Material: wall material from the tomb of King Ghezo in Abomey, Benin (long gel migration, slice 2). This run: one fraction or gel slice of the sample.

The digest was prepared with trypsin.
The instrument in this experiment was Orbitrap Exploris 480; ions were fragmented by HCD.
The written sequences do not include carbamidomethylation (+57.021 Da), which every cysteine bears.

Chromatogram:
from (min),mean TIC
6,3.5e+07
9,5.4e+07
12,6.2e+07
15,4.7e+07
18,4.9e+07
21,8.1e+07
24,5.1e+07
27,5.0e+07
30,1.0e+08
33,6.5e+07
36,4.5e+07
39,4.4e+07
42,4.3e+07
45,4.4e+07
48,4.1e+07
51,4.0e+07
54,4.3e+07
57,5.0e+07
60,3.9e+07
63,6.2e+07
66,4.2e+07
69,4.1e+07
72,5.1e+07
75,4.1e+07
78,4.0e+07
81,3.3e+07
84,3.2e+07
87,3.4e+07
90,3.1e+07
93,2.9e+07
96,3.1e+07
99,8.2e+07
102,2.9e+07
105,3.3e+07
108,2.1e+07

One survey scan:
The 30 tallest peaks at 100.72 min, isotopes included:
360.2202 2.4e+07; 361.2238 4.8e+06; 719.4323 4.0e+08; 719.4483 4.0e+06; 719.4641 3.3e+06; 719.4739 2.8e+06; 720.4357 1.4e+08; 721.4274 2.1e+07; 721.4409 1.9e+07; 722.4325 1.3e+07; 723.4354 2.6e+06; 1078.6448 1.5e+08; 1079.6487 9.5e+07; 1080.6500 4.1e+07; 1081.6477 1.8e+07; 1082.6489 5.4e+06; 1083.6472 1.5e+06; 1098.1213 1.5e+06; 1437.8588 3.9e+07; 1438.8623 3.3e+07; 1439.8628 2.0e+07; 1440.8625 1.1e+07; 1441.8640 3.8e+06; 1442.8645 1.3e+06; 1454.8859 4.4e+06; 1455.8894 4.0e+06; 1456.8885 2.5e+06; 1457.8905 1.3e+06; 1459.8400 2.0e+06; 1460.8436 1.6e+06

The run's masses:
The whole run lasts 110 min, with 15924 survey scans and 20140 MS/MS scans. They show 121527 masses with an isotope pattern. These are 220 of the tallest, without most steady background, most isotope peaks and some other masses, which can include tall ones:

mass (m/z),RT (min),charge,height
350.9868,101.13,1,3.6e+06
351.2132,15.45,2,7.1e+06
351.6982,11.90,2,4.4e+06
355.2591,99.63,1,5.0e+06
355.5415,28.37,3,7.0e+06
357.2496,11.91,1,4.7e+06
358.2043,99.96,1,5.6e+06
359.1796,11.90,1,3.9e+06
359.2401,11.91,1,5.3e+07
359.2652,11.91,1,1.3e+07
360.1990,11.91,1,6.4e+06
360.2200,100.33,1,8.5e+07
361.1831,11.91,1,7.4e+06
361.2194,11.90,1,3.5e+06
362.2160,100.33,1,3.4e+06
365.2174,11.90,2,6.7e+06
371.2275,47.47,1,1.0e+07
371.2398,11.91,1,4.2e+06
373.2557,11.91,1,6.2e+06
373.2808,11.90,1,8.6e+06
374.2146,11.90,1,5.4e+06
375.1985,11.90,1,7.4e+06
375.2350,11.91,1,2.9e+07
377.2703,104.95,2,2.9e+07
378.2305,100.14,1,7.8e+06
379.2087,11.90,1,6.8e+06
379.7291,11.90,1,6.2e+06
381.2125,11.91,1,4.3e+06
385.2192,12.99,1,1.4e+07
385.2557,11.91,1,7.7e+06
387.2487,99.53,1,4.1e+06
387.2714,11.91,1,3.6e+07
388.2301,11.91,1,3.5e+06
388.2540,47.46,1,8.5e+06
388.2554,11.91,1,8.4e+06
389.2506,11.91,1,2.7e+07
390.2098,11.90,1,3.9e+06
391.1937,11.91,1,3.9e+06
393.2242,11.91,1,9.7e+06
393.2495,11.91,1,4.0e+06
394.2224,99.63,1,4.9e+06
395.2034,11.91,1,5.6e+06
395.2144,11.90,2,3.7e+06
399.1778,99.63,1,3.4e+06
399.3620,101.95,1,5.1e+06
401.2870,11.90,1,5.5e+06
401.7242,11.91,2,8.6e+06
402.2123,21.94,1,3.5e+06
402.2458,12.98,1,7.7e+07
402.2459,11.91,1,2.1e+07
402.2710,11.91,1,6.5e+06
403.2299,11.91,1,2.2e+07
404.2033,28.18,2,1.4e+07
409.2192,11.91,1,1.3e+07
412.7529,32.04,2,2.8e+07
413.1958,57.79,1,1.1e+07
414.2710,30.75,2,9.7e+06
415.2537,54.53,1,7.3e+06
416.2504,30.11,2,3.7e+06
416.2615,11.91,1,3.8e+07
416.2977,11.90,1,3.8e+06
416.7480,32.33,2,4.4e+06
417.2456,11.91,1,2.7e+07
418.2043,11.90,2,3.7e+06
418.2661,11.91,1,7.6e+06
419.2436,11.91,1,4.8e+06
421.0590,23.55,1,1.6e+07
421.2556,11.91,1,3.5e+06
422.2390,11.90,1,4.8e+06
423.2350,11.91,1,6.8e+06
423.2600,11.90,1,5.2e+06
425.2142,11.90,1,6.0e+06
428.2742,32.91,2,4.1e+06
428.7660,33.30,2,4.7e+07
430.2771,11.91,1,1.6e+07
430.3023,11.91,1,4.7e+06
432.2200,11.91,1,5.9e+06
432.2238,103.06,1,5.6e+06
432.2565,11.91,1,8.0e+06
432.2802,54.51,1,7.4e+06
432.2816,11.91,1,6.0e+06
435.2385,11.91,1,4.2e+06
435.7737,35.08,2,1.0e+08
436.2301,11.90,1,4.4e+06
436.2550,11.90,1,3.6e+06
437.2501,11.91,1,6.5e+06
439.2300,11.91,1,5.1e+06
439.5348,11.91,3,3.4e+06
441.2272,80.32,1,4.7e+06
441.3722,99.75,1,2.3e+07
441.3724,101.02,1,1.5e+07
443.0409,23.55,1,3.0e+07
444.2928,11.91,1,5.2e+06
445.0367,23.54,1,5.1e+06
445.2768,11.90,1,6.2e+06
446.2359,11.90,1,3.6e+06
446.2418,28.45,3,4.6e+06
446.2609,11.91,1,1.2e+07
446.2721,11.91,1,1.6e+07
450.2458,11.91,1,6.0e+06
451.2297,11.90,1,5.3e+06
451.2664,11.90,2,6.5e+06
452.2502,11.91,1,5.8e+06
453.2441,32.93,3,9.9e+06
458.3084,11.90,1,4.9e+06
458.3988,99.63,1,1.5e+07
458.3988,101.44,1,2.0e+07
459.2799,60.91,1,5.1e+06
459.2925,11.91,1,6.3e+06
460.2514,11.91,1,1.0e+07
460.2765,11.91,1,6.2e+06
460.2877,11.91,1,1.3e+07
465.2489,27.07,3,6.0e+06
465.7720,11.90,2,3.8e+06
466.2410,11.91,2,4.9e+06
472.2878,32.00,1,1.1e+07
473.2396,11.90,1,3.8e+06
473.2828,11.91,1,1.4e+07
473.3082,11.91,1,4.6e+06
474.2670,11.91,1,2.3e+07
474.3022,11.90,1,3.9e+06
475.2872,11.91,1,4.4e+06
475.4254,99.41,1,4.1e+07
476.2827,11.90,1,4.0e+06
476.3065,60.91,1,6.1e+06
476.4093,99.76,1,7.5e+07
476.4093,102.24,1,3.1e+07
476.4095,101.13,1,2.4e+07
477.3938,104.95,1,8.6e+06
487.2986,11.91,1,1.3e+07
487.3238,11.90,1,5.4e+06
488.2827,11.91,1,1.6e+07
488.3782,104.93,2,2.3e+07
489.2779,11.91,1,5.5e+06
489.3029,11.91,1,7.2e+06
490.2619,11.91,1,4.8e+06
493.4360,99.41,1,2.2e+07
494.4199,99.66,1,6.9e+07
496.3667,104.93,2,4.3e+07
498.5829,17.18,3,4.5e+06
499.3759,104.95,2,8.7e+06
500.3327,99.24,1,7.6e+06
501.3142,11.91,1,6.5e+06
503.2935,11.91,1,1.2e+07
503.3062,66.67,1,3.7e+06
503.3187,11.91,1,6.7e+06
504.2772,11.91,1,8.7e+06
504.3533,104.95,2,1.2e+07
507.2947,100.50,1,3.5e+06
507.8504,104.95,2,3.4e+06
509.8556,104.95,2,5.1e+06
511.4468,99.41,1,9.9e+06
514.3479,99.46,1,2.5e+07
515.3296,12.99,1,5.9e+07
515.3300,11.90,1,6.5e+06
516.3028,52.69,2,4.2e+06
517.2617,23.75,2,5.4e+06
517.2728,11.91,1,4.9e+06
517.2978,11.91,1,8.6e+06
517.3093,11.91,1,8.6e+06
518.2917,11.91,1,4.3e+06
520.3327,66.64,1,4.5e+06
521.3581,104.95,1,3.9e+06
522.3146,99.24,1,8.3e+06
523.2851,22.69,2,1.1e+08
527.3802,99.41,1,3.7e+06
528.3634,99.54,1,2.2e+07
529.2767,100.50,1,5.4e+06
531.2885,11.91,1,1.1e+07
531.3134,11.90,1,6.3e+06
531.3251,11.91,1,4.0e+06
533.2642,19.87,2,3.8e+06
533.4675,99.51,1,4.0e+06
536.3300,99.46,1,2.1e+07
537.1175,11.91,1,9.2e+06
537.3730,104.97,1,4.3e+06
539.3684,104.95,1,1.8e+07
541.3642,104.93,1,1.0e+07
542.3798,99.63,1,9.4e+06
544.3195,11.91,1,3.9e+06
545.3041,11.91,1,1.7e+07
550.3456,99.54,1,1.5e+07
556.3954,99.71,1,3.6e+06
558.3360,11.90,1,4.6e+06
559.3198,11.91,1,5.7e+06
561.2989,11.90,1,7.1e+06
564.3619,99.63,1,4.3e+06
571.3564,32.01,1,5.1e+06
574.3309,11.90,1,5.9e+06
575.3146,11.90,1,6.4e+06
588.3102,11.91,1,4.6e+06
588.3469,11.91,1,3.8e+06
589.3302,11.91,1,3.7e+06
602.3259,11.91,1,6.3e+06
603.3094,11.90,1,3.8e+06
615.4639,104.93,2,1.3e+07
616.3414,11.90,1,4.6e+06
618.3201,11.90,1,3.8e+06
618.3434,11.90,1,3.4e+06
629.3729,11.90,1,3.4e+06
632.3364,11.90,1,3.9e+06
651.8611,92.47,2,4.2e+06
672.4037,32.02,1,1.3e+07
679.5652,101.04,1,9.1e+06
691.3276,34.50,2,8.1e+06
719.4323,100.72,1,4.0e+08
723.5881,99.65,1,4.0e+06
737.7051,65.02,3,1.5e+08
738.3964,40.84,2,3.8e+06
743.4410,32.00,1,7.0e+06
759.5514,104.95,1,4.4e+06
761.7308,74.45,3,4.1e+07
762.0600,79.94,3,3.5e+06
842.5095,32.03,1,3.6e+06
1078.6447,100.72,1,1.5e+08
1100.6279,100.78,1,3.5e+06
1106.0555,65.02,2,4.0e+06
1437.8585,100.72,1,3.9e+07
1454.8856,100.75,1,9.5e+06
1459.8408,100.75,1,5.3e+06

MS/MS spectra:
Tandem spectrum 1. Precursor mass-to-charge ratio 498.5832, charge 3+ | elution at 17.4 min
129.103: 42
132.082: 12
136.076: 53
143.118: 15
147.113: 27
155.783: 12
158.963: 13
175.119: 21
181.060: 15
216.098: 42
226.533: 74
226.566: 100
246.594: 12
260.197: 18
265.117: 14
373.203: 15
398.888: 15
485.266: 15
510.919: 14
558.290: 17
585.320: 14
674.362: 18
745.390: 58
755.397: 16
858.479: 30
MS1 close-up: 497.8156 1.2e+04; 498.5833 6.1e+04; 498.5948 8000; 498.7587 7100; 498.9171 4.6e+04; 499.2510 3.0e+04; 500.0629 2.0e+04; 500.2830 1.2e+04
Candidate peptides: {"SQYEQLAEQNRK": "secure, 99%"}
Matched peaks: y1-H2O 129.103 | imm. Y 136.076 | y1 147.113 | b2 216.098 | y6++ 373.203 | y8-NH3++ 485.266 | y9++ 558.290 | y5 674.362 | y6 745.390 | y7 858.479

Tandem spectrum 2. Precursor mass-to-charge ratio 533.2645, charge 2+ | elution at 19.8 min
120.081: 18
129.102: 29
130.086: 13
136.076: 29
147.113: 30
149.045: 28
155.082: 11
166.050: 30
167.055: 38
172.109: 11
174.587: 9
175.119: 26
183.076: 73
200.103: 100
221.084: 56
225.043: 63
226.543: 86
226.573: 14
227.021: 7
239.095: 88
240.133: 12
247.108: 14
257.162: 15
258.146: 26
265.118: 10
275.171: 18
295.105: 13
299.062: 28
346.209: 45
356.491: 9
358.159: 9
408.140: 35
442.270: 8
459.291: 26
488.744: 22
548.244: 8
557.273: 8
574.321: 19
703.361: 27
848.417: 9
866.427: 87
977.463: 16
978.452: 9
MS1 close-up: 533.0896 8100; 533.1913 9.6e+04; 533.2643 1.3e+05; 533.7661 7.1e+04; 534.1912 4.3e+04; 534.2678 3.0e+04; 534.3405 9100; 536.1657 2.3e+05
Candidate peptides: {"AQYEDIAQK": "secure, 99%"}
Matched peaks: y1-H2O 129.102 | y1-NH3 130.086 | imm. Y 136.076 | y1 147.113 | a2 172.109 | b2-NH3 183.076 | b2 200.103 | y2-H2O 257.162 | y2-NH3 258.146 | y2 275.171 | y3 346.209 | internal-EDI 358.159 | internal-YED 408.140 | y4-NH3 442.270 | y4 459.291 | y8-H2O++ 488.744 | y5 574.321 | y6 703.361 | y7-H2O 848.417 | y7 866.427 | y8-NH3 977.463

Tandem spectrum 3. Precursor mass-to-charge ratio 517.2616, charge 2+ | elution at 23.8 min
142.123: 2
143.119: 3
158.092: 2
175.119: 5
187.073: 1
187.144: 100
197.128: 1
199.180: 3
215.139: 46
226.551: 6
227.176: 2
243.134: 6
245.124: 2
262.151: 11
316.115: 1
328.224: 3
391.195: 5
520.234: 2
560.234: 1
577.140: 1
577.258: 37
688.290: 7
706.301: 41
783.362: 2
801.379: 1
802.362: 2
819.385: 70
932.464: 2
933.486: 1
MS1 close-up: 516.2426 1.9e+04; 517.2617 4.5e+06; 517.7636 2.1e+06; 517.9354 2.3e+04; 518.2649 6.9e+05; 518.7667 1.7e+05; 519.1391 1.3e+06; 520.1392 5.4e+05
Candidate peptides: {"TLLEGEESR": "secure, 99%"}
Matched peaks: y1-NH3 158.092 | y1 175.119 | internal-EG 187.073 | a2 187.144 | b2-H2O 197.128 | internal-LL-CO 199.180 | b2 215.139 | internal-LL 227.176 | internal-LE 243.134 | y2-NH3 245.124 | y2 262.151 | internal-EGE 316.115 | b3 328.224 | y3 391.195 | y4 520.234 | y5-NH3 560.234 | y5 577.258 | y6-H2O 688.290 | y6 706.301 | y7-H2O 801.379 | y7-NH3 802.362 | y7 819.385 | y8 932.464

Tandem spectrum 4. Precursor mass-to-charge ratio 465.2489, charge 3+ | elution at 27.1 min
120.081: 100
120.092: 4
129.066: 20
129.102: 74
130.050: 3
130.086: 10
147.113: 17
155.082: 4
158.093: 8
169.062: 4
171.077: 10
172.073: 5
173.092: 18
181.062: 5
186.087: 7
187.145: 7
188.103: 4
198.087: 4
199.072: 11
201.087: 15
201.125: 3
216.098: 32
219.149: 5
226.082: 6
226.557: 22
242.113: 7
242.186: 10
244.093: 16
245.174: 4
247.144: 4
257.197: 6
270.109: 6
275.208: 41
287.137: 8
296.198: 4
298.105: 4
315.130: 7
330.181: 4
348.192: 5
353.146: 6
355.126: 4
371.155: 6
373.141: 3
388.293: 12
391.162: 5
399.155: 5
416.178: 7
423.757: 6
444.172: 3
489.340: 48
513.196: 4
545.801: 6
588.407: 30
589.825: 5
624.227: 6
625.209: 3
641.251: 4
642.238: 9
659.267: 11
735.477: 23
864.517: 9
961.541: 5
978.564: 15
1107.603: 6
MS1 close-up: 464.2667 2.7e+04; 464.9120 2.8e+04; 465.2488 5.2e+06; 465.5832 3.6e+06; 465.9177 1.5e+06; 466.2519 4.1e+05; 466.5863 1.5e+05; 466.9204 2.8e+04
Candidate peptides: {"TNAENEFVTIKK": "secure, 99%"}
Matched peaks: imm. F 120.081 | y1-H2O 129.102 | y1-NH3 130.086 | y1 147.113 | internal-NA-CO 158.093 | internal-AE-CO 173.092 | internal-NA 186.087 | a2 188.103 | b2-H2O 198.087 | b2-NH3 199.072 | internal-AE 201.087 | internal-VT 201.125 | b2 216.098 | internal-FV-CO 219.149 | internal-EN-H2O 226.082 | internal-IK 242.186 | internal-EN 244.093 | y4++ 245.174 | internal-FV 247.144 | y2-H2O 257.197 | b3-NH3 270.109 | y2 275.208 | b3 287.137 | internal-NAE 315.130 | internal-FVT-H2O 330.181 | internal-FVT 348.192 | y3 388.293 | internal-NEF 391.162 | b4-NH3 399.155 | b4 416.178 | y7-H2O++ 423.757 | internal-AENE 444.172 | y4 489.340 | b5-NH3 513.196 | y5 588.407 | y10++ 589.825 | b6-H2O 641.251 | b6-NH3 642.238 | b6 659.267 | y6 735.477 | y7 864.517 | y8-NH3 961.541 | y8 978.564 | y9 1107.603

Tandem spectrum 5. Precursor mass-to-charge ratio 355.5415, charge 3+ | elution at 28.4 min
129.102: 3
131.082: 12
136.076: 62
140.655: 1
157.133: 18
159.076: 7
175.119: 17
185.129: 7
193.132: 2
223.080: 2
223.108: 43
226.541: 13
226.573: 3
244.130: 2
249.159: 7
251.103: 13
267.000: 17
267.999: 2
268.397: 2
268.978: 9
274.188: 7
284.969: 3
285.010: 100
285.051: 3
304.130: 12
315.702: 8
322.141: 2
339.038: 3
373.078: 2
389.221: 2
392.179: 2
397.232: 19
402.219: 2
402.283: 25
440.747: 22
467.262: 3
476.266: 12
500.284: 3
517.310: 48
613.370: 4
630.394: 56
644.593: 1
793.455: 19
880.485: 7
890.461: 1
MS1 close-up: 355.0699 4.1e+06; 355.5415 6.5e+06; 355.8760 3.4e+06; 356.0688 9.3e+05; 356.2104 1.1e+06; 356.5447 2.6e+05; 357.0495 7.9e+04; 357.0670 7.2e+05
Candidate peptides: {"LASYLDKVR": "secure, 99%"}
Matched peaks: internal-AS-CO 131.082 | imm. Y 136.076 | a2 157.133 | internal-AS 159.076 | y1 175.119 | b2 185.129 | y3-NH3++ 193.132 | internal-SY-CO 223.108 | internal-DK 244.130 | internal-SY 251.103 | y2 274.188 | internal-ASY-H2O 304.130 | y5++ 315.702 | internal-ASY 322.141 | internal-YLD 392.179 | y6++ 397.232 | y3 402.283 | y7++ 440.747 | y8-H2O++ 467.262 | y8++ 476.266 | y4-NH3 500.284 | y4 517.310 | y5-NH3 613.370 | y5 630.394 | y6 793.455 | y7 880.485

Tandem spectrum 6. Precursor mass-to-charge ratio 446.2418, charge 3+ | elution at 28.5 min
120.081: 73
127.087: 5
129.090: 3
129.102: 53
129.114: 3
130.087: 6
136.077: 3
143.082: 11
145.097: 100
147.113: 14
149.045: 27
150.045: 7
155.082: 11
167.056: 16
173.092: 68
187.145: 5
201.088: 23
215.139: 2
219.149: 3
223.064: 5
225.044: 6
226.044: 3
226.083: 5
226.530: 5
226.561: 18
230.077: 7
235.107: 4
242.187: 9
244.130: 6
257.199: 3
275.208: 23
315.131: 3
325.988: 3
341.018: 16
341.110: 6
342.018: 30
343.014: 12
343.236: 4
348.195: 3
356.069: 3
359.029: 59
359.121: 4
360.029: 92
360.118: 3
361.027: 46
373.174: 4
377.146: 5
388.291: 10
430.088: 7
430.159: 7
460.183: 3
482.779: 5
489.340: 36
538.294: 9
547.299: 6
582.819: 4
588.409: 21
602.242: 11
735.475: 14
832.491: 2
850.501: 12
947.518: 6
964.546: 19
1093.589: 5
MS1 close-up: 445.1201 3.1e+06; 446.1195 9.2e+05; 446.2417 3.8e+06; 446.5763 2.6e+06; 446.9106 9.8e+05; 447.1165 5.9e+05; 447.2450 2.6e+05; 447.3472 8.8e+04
Candidate peptides: {"TAAENDFVTLKK": "secure, 99%"}
Matched peaks: imm. F 120.081 | y1-H2O 129.102 | y1-NH3 130.087 | internal-AA 143.082 | a2 145.097 | y1 147.113 | b2-H2O 155.082 | b2 173.092 | internal-TL-CO 187.145 | internal-AE 201.088 | internal-TL 215.139 | internal-ND 230.077 | internal-LK 242.187 | b3 244.130 | y2-H2O 257.199 | y2 275.208 | internal-AEN 315.131 | internal-END-H2O 341.110 | internal-TLK 343.236 | internal-FVT 348.195 | internal-END 359.121 | b4 373.174 | internal-NDF 377.146 | y3 388.291 | internal-AEND 430.159 | y8++ 482.779 | y4 489.340 | y9-H2O++ 538.294 | y9++ 547.299 | y10++ 582.819 | y5 588.409 | b6 602.242 | y6 735.475 | y7-H2O 832.491 | y7 850.501 | y8-NH3 947.518 | y8 964.546 | y9 1093.589

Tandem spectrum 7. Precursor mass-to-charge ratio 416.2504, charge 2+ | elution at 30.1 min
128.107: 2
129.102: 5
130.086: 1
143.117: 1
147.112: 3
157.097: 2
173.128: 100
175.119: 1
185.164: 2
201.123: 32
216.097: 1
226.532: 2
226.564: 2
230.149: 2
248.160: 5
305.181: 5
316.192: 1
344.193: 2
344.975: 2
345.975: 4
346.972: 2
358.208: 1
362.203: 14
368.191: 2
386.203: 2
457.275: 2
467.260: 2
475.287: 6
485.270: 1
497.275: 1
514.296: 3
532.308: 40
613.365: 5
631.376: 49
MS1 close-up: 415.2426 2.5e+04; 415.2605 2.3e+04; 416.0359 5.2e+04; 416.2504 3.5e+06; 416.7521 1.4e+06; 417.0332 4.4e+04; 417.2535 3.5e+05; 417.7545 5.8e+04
Candidate peptides: {"SLVGLGGTK": "secure, 99%"}
Matched peaks: y1-H2O 129.102 | y1-NH3 130.086 | y1 147.112 | internal-VG 157.097 | a2 173.128 | b2 201.123 | internal-GGT 216.097 | y2-H2O 230.149 | y2 248.160 | y3 305.181 | y7++ 316.192 | y4-H2O 344.193 | y4 362.203 | y5-H2O 457.275 | y5 475.287 | y6-H2O 514.296 | y6 532.308 | y7-H2O 613.365 | y7 631.376

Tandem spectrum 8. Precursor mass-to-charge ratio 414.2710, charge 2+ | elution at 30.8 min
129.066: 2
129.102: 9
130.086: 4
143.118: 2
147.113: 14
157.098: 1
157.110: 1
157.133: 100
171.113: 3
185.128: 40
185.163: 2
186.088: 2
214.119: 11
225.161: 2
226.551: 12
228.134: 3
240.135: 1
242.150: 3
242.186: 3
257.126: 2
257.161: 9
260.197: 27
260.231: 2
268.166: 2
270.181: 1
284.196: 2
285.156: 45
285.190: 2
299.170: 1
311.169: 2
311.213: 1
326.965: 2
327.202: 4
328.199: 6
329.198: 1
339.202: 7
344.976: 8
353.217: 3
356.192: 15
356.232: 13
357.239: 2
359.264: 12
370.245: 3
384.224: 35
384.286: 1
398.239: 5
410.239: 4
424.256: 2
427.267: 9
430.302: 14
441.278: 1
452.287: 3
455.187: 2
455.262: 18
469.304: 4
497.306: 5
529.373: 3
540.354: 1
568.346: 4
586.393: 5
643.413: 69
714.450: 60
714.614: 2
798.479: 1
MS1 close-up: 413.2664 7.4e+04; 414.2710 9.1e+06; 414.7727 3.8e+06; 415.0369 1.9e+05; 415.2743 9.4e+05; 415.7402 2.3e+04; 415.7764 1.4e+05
Candidate peptides: {"LAGGVAVIK": "secure, 99%"}
Matched peaks: internal-AG 129.066 | y1-H2O 129.102 | y1-NH3 130.086 | internal-VA-CO 143.118 | y1 147.113 | internal-GV 157.098 | a2 157.133 | internal-VA 171.113 | b2 185.128 | internal-AGG 186.088 | internal-GGV 214.119 | internal-GVA 228.134 | b3 242.150 | y2-H2O 242.186 | y2 260.197 | internal-VAV 270.181 | internal-AVI 284.196 | internal-AGGV 285.156 | y6-NH3++ 285.190 | b4 299.170 | internal-GVAV 327.202 | y3 359.264 | a5 370.245 | b5 398.239 | y4 430.302 | y5 529.373 | a7 540.354 | b7 568.346 | y6 586.393 | y7 643.413 | y8 714.450

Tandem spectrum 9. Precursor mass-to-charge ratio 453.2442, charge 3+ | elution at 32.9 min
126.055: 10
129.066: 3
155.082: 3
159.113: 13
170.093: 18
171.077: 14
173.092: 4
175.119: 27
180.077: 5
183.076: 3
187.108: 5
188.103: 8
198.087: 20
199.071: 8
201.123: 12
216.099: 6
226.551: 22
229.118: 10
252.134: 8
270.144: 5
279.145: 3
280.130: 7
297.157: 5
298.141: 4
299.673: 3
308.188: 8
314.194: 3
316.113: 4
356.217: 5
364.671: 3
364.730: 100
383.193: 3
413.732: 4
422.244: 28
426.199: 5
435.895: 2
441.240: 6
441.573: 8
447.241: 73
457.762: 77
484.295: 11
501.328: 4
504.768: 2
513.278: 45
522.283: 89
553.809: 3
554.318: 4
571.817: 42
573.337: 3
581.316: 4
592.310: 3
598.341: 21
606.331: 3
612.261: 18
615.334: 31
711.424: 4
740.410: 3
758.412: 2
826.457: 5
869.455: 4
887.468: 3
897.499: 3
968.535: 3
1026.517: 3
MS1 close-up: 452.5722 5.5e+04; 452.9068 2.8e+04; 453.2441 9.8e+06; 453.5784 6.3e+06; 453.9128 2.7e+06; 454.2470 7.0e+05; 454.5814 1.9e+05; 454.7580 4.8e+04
Candidate peptides: {"QSVEADINGLRR": "secure, 99%"}
Matched peaks: internal-SV-CO 159.113 | y1 175.119 | internal-SV 187.108 | a2 188.103 | b2-H2O 198.087 | b2-NH3 199.071 | internal-VE-CO 201.123 | b2 216.099 | internal-VE 229.118 | b3-H2O 297.157 | b3-NH3 298.141 | y5-NH3++ 299.673 | y5++ 308.188 | y2-NH3 314.194 | internal-EAD 316.113 | y6-NH3++ 356.217 | y6++ 364.730 | y7-NH3++ 413.732 | y7++ 422.244 | b4-H2O 426.199 | parent-H2O+++ 447.241 | y8++ 457.762 | y4-NH3 484.295 | y4 501.328 | y9-H2O++ 513.278 | y9++ 522.283 | y10++ 571.817 | b11++ 592.310 | y5-NH3 598.341 | y11-H2O++ 606.331 | b6-H2O 612.261 | y11++ 615.334 | y6-NH3 711.424 | y7-NH3 826.457 | y8-NH3 897.499

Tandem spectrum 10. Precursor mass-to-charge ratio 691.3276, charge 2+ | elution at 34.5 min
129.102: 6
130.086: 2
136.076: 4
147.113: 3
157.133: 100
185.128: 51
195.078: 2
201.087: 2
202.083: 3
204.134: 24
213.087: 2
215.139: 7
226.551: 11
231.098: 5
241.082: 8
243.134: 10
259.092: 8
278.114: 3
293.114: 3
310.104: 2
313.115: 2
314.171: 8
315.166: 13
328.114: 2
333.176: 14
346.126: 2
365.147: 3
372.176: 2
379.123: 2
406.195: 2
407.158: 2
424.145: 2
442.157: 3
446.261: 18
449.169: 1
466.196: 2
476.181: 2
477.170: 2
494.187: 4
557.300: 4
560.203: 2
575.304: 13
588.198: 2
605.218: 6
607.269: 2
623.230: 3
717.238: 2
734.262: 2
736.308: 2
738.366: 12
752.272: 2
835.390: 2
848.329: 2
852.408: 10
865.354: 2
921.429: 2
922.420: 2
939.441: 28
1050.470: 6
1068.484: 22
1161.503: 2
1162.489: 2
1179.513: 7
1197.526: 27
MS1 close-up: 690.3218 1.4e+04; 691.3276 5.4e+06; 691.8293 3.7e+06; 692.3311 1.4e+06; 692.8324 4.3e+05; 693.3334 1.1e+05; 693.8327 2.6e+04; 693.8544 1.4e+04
Candidate peptides: {"ALEESNYELEGK": "secure, 99%"}
Matched peaks: y1-H2O 129.102 | y1-NH3 130.086 | imm. Y 136.076 | y1 147.113 | a2 157.133 | b2 185.128 | internal-SN 202.083 | y2 204.134 | internal-LE-CO 215.139 | internal-EE-CO 231.098 | internal-EE-H2O 241.082 | internal-LE 243.134 | internal-EE 259.092 | internal-NY 278.114 | internal-YE 293.114 | b3 314.171 | y3-H2O 315.166 | internal-EES-H2O 328.114 | y3 333.176 | internal-EES 346.126 | internal-SNY 365.147 | internal-LEE 372.176 | internal-YEL 406.195 | internal-NYE 407.158 | y4 446.261 | internal-ESNY 494.187 | y5 575.304 | y6 738.366 | y7-NH3 835.390 | y7 852.408 | y8-H2O 921.429 | y8-NH3 922.420 | y8 939.441 | y9-H2O 1050.470 | y9 1068.484 | b10-NH3 1161.503 | y10-H2O 1179.513 | y10 1197.526

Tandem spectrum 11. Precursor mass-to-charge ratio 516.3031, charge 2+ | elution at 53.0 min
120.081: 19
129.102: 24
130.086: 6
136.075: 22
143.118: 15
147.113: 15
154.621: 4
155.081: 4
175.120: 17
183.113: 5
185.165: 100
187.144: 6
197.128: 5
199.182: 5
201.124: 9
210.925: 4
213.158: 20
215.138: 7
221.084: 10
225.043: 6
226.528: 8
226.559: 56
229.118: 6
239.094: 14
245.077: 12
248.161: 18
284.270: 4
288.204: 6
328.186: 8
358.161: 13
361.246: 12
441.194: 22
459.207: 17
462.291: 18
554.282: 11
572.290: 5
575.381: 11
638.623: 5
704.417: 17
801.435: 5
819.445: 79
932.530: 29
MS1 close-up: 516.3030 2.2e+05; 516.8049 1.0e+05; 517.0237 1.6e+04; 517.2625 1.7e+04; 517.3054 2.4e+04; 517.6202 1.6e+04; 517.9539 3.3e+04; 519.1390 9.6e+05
Candidate peptides: {"VLDELTLTK": "secure, 99%"}
Matched peaks: y1-H2O 129.102 | y1-NH3 130.086 | y1 147.113 | a2 185.165 | internal-LT-CO 187.144 | internal-LT-H2O 197.128 | internal-LD-CO 201.124 | b2 213.158 | internal-LT 215.138 | internal-LD 229.118 | internal-DE 245.077 | y2 248.161 | b3 328.186 | internal-LDE 358.161 | y3 361.246 | internal-DELT 459.207 | y4 462.291 | y5 575.381 | y6 704.417 | y7-H2O 801.435 | y7 819.445 | y8 932.530

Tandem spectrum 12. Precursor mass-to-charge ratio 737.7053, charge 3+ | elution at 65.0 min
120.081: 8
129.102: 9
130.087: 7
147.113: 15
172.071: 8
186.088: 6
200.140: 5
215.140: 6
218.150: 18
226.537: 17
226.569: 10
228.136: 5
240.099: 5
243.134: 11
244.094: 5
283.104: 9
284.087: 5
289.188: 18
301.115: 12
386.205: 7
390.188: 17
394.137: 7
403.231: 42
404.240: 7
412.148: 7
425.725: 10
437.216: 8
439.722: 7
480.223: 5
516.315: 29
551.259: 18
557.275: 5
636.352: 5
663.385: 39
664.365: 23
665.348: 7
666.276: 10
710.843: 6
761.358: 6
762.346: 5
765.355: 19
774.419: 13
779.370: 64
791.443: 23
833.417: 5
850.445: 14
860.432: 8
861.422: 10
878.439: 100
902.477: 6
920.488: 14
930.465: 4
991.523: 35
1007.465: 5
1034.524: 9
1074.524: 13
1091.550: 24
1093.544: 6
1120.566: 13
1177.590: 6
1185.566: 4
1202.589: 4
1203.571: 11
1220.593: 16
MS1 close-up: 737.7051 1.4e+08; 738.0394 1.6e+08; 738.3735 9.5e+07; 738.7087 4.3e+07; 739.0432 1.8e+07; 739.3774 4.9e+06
Candidate peptides: {"LGEHNIDVLEGNEQFINAAK": "secure, 99%"}
Matched peaks: imm. F 120.081 | y1-H2O 129.102 | y1-NH3 130.087 | y1 147.113 | internal-GN 172.071 | internal-NA 186.088 | y2-H2O 200.140 | internal-LE-CO 215.140 | y2 218.150 | internal-NI 228.136 | internal-LE 243.134 | internal-NE 244.094 | internal-EGN-H2O 283.104 | y3 289.188 | internal-EGN 301.115 | y4-NH3 386.205 | b7++ 390.188 | y4 403.231 | b4 437.216 | b8++ 439.722 | internal-HNID 480.223 | y5 516.315 | b5 551.259 | y6 663.385 | b13++ 710.843 | b7-H2O 761.358 | b7-NH3 762.346 | y7-NH3 774.419 | b7 779.370 | y7 791.443 | a8 850.445 | b8-H2O 860.432 | b8 878.439 | y8-H2O 902.477 | y8 920.488 | b9 991.523 | y9 1034.524 | y10-NH3 1074.524 | y10 1091.550 | b10 1120.566 | b11 1177.590 | y11-H2O 1202.589 | y11-NH3 1203.571 | y11 1220.593

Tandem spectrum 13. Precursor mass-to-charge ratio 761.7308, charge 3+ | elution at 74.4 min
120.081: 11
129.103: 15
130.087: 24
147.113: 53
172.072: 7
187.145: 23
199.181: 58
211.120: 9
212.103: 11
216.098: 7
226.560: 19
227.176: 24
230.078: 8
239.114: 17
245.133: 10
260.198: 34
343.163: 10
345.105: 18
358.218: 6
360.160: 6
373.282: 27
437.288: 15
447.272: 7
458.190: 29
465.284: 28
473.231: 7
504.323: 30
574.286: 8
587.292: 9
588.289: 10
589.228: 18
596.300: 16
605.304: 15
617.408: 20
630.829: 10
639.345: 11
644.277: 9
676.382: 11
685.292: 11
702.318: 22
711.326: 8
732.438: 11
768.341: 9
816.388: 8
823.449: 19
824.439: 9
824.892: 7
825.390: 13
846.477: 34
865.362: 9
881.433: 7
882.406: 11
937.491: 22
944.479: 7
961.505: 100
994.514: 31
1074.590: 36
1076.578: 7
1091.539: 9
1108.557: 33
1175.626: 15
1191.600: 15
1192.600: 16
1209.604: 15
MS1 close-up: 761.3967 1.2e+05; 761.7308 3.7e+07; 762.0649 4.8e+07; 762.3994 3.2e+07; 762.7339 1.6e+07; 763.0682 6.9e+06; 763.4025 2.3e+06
Candidate peptides: {"IITHPNFNGNTLDNDIMLIK": "secure, 99%"}
Matched peaks: imm. F 120.081 | y1-H2O 129.103 | y1-NH3 130.087 | y1 147.113 | internal-NG 172.072 | y3++ 187.145 | a2 199.181 | internal-TH-CO 211.120 | internal-PN 212.103 | internal-NT 216.098 | b2 227.176 | internal-DN 230.078 | internal-TH 239.114 | internal-IM 245.133 | y2 260.198 | internal-LDN 343.163 | internal-DND 345.105 | internal-IML 358.218 | internal-DIM 360.160 | y3 373.282 | a4 437.288 | b4-H2O 447.272 | internal-LDND 458.190 | b4 465.284 | y4 504.323 | b11-H2O++ 596.300 | b11++ 605.304 | y5 617.408 | internal-PNFNGN 644.277 | b6 676.382 | y6 732.438 | b7 823.449 | b15-H2O++ 824.892 | b15-NH3++ 825.390 | y7 846.477 | b16-H2O++ 881.433 | b8 937.491 | y8-NH3 944.479 | y8 961.505 | b9 994.514 | y9 1074.590 | b10-NH3 1091.539 | b10 1108.557 | b11-H2O 1191.600 | b11-H2O isotope 1192.600 | b11 1209.604

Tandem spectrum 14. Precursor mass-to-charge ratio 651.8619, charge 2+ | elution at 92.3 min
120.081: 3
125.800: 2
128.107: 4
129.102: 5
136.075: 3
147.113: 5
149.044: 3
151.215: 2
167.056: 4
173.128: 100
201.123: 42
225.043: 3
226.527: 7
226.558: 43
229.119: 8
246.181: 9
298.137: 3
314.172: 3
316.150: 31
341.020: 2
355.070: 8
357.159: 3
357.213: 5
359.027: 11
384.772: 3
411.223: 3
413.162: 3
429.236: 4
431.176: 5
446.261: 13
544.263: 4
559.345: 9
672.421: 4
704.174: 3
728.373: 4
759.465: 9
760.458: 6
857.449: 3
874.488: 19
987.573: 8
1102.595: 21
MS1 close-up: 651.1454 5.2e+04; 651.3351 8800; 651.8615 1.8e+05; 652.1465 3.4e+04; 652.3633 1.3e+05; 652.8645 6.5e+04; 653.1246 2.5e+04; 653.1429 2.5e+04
Candidate peptides: {"SLDLDSIIAEVK": "secure, 99%"}
Matched peaks: y1-H2O 129.102 | y1 147.113 | a2 173.128 | b2 201.123 | internal-LD 229.119 | y2 246.181 | b3-H2O 298.137 | internal-IAE 314.172 | b3 316.150 | y3-H2O 357.213 | b4-H2O 411.223 | b4 429.236 | internal-DLDS 431.176 | y4 446.261 | b5 544.263 | y5 559.345 | y7 759.465 | y8 874.488 | y9 987.573 | y10 1102.595

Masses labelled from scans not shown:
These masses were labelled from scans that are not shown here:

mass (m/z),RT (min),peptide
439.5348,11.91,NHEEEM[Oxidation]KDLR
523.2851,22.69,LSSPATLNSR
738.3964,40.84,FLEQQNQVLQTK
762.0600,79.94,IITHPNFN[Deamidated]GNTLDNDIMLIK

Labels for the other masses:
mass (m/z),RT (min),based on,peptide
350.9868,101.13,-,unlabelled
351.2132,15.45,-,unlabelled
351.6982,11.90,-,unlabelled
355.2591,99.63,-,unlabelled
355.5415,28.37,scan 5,LASYLDKVR
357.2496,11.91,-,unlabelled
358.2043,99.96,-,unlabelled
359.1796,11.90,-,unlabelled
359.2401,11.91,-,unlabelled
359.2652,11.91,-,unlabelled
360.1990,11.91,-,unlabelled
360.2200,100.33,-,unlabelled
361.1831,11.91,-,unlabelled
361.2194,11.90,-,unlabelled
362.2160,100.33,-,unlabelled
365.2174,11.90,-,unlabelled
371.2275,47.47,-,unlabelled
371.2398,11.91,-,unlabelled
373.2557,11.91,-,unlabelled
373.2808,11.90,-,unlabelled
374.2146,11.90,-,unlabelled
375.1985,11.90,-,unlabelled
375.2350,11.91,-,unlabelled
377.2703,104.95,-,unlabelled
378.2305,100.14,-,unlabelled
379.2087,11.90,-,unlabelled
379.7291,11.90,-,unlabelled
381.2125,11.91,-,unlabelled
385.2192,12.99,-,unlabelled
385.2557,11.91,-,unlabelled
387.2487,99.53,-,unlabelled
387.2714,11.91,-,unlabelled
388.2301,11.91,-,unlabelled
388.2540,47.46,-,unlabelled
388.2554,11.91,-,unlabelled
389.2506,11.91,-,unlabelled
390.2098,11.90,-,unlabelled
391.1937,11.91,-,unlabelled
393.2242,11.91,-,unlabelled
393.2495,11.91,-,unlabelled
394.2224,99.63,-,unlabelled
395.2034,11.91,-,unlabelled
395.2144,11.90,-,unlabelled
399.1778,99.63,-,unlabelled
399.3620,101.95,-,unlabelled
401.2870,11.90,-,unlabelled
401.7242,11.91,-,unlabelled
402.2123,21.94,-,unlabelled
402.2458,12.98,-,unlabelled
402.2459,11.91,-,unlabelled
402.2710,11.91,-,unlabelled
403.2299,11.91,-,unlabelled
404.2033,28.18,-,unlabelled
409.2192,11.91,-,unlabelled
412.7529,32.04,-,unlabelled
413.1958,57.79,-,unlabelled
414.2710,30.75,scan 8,LAGGVAVIK
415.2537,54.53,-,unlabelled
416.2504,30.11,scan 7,SLVGLGGTK
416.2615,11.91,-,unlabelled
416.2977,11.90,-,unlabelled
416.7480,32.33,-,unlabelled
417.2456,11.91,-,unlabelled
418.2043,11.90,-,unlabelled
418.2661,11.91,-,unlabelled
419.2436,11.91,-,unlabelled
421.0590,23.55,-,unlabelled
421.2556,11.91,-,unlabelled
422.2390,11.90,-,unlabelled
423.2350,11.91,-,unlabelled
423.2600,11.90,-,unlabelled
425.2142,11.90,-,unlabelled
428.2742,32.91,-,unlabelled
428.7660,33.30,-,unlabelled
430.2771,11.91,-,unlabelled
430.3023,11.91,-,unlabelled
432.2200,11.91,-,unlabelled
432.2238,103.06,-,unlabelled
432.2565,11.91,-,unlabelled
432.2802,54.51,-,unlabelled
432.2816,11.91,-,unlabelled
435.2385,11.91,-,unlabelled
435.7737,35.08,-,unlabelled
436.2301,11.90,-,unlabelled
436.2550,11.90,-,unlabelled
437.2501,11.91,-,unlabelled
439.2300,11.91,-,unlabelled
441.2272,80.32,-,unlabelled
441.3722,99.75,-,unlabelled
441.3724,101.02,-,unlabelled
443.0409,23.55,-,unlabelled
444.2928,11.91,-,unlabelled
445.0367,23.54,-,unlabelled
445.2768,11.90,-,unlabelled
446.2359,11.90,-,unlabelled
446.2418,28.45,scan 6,TAAENDFVTLKK
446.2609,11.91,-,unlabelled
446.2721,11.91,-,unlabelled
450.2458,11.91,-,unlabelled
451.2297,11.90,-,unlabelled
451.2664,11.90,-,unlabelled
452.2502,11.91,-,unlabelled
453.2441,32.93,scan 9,QSVEADINGLRR
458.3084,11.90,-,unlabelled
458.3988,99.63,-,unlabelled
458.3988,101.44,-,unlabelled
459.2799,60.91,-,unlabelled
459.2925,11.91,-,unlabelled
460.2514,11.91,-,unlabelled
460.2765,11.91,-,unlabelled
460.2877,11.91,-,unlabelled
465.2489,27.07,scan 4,TNAENEFVTIKK
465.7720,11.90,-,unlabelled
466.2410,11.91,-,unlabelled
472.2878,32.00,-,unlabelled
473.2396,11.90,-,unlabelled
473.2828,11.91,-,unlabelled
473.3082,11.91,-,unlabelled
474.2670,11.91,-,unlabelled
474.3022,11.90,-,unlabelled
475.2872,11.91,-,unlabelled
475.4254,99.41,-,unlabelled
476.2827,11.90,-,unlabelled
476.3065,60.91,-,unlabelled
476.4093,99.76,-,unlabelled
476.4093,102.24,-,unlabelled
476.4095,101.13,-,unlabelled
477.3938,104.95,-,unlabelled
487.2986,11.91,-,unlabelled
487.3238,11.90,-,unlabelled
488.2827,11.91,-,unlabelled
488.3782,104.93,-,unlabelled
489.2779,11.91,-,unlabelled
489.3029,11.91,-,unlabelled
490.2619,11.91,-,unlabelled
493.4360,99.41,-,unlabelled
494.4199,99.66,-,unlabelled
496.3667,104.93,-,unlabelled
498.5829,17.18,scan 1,SQYEQLAEQNRK
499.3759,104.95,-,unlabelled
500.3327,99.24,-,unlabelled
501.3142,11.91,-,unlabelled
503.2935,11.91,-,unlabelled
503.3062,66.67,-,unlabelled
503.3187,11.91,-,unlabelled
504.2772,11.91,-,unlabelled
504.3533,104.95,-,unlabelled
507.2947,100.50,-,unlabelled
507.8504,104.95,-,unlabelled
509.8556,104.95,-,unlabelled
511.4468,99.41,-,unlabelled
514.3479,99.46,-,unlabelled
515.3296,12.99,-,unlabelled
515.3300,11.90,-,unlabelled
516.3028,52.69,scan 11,VLDELTLTK
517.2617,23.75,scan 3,TLLEGEESR
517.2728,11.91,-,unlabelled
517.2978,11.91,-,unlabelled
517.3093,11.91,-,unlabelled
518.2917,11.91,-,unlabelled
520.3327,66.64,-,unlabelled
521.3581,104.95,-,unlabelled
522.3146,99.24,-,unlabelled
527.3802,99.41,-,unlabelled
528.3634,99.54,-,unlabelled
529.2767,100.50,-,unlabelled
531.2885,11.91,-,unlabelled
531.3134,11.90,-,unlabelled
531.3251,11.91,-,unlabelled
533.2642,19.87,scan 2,AQYEDIAQK
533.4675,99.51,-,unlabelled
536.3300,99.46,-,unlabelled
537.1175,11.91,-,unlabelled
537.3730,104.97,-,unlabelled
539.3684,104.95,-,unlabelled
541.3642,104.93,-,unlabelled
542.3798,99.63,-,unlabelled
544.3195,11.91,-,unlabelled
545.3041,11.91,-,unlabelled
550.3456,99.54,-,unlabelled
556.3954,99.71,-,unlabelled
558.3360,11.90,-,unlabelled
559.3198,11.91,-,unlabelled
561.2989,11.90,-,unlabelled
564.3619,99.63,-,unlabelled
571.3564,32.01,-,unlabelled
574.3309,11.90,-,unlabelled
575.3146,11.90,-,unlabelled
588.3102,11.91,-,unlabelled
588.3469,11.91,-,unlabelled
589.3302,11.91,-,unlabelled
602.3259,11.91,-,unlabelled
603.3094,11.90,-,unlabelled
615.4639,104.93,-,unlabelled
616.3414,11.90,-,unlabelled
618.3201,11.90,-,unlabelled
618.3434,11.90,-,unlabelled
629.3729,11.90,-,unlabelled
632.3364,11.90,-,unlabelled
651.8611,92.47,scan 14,SLDLDSIIAEVK
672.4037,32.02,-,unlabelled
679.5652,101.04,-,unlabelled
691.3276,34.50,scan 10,ALEESNYELEGK
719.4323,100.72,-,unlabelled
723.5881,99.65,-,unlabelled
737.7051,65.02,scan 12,LGEHNIDVLEGNEQFINAAK
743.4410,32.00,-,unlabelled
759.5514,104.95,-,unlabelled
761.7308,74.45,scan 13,IITHPNFNGNTLDNDIMLIK
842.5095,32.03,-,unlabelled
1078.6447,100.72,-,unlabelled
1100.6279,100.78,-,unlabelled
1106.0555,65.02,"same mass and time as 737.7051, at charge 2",LGEHNIDVLEGNEQFINAAK
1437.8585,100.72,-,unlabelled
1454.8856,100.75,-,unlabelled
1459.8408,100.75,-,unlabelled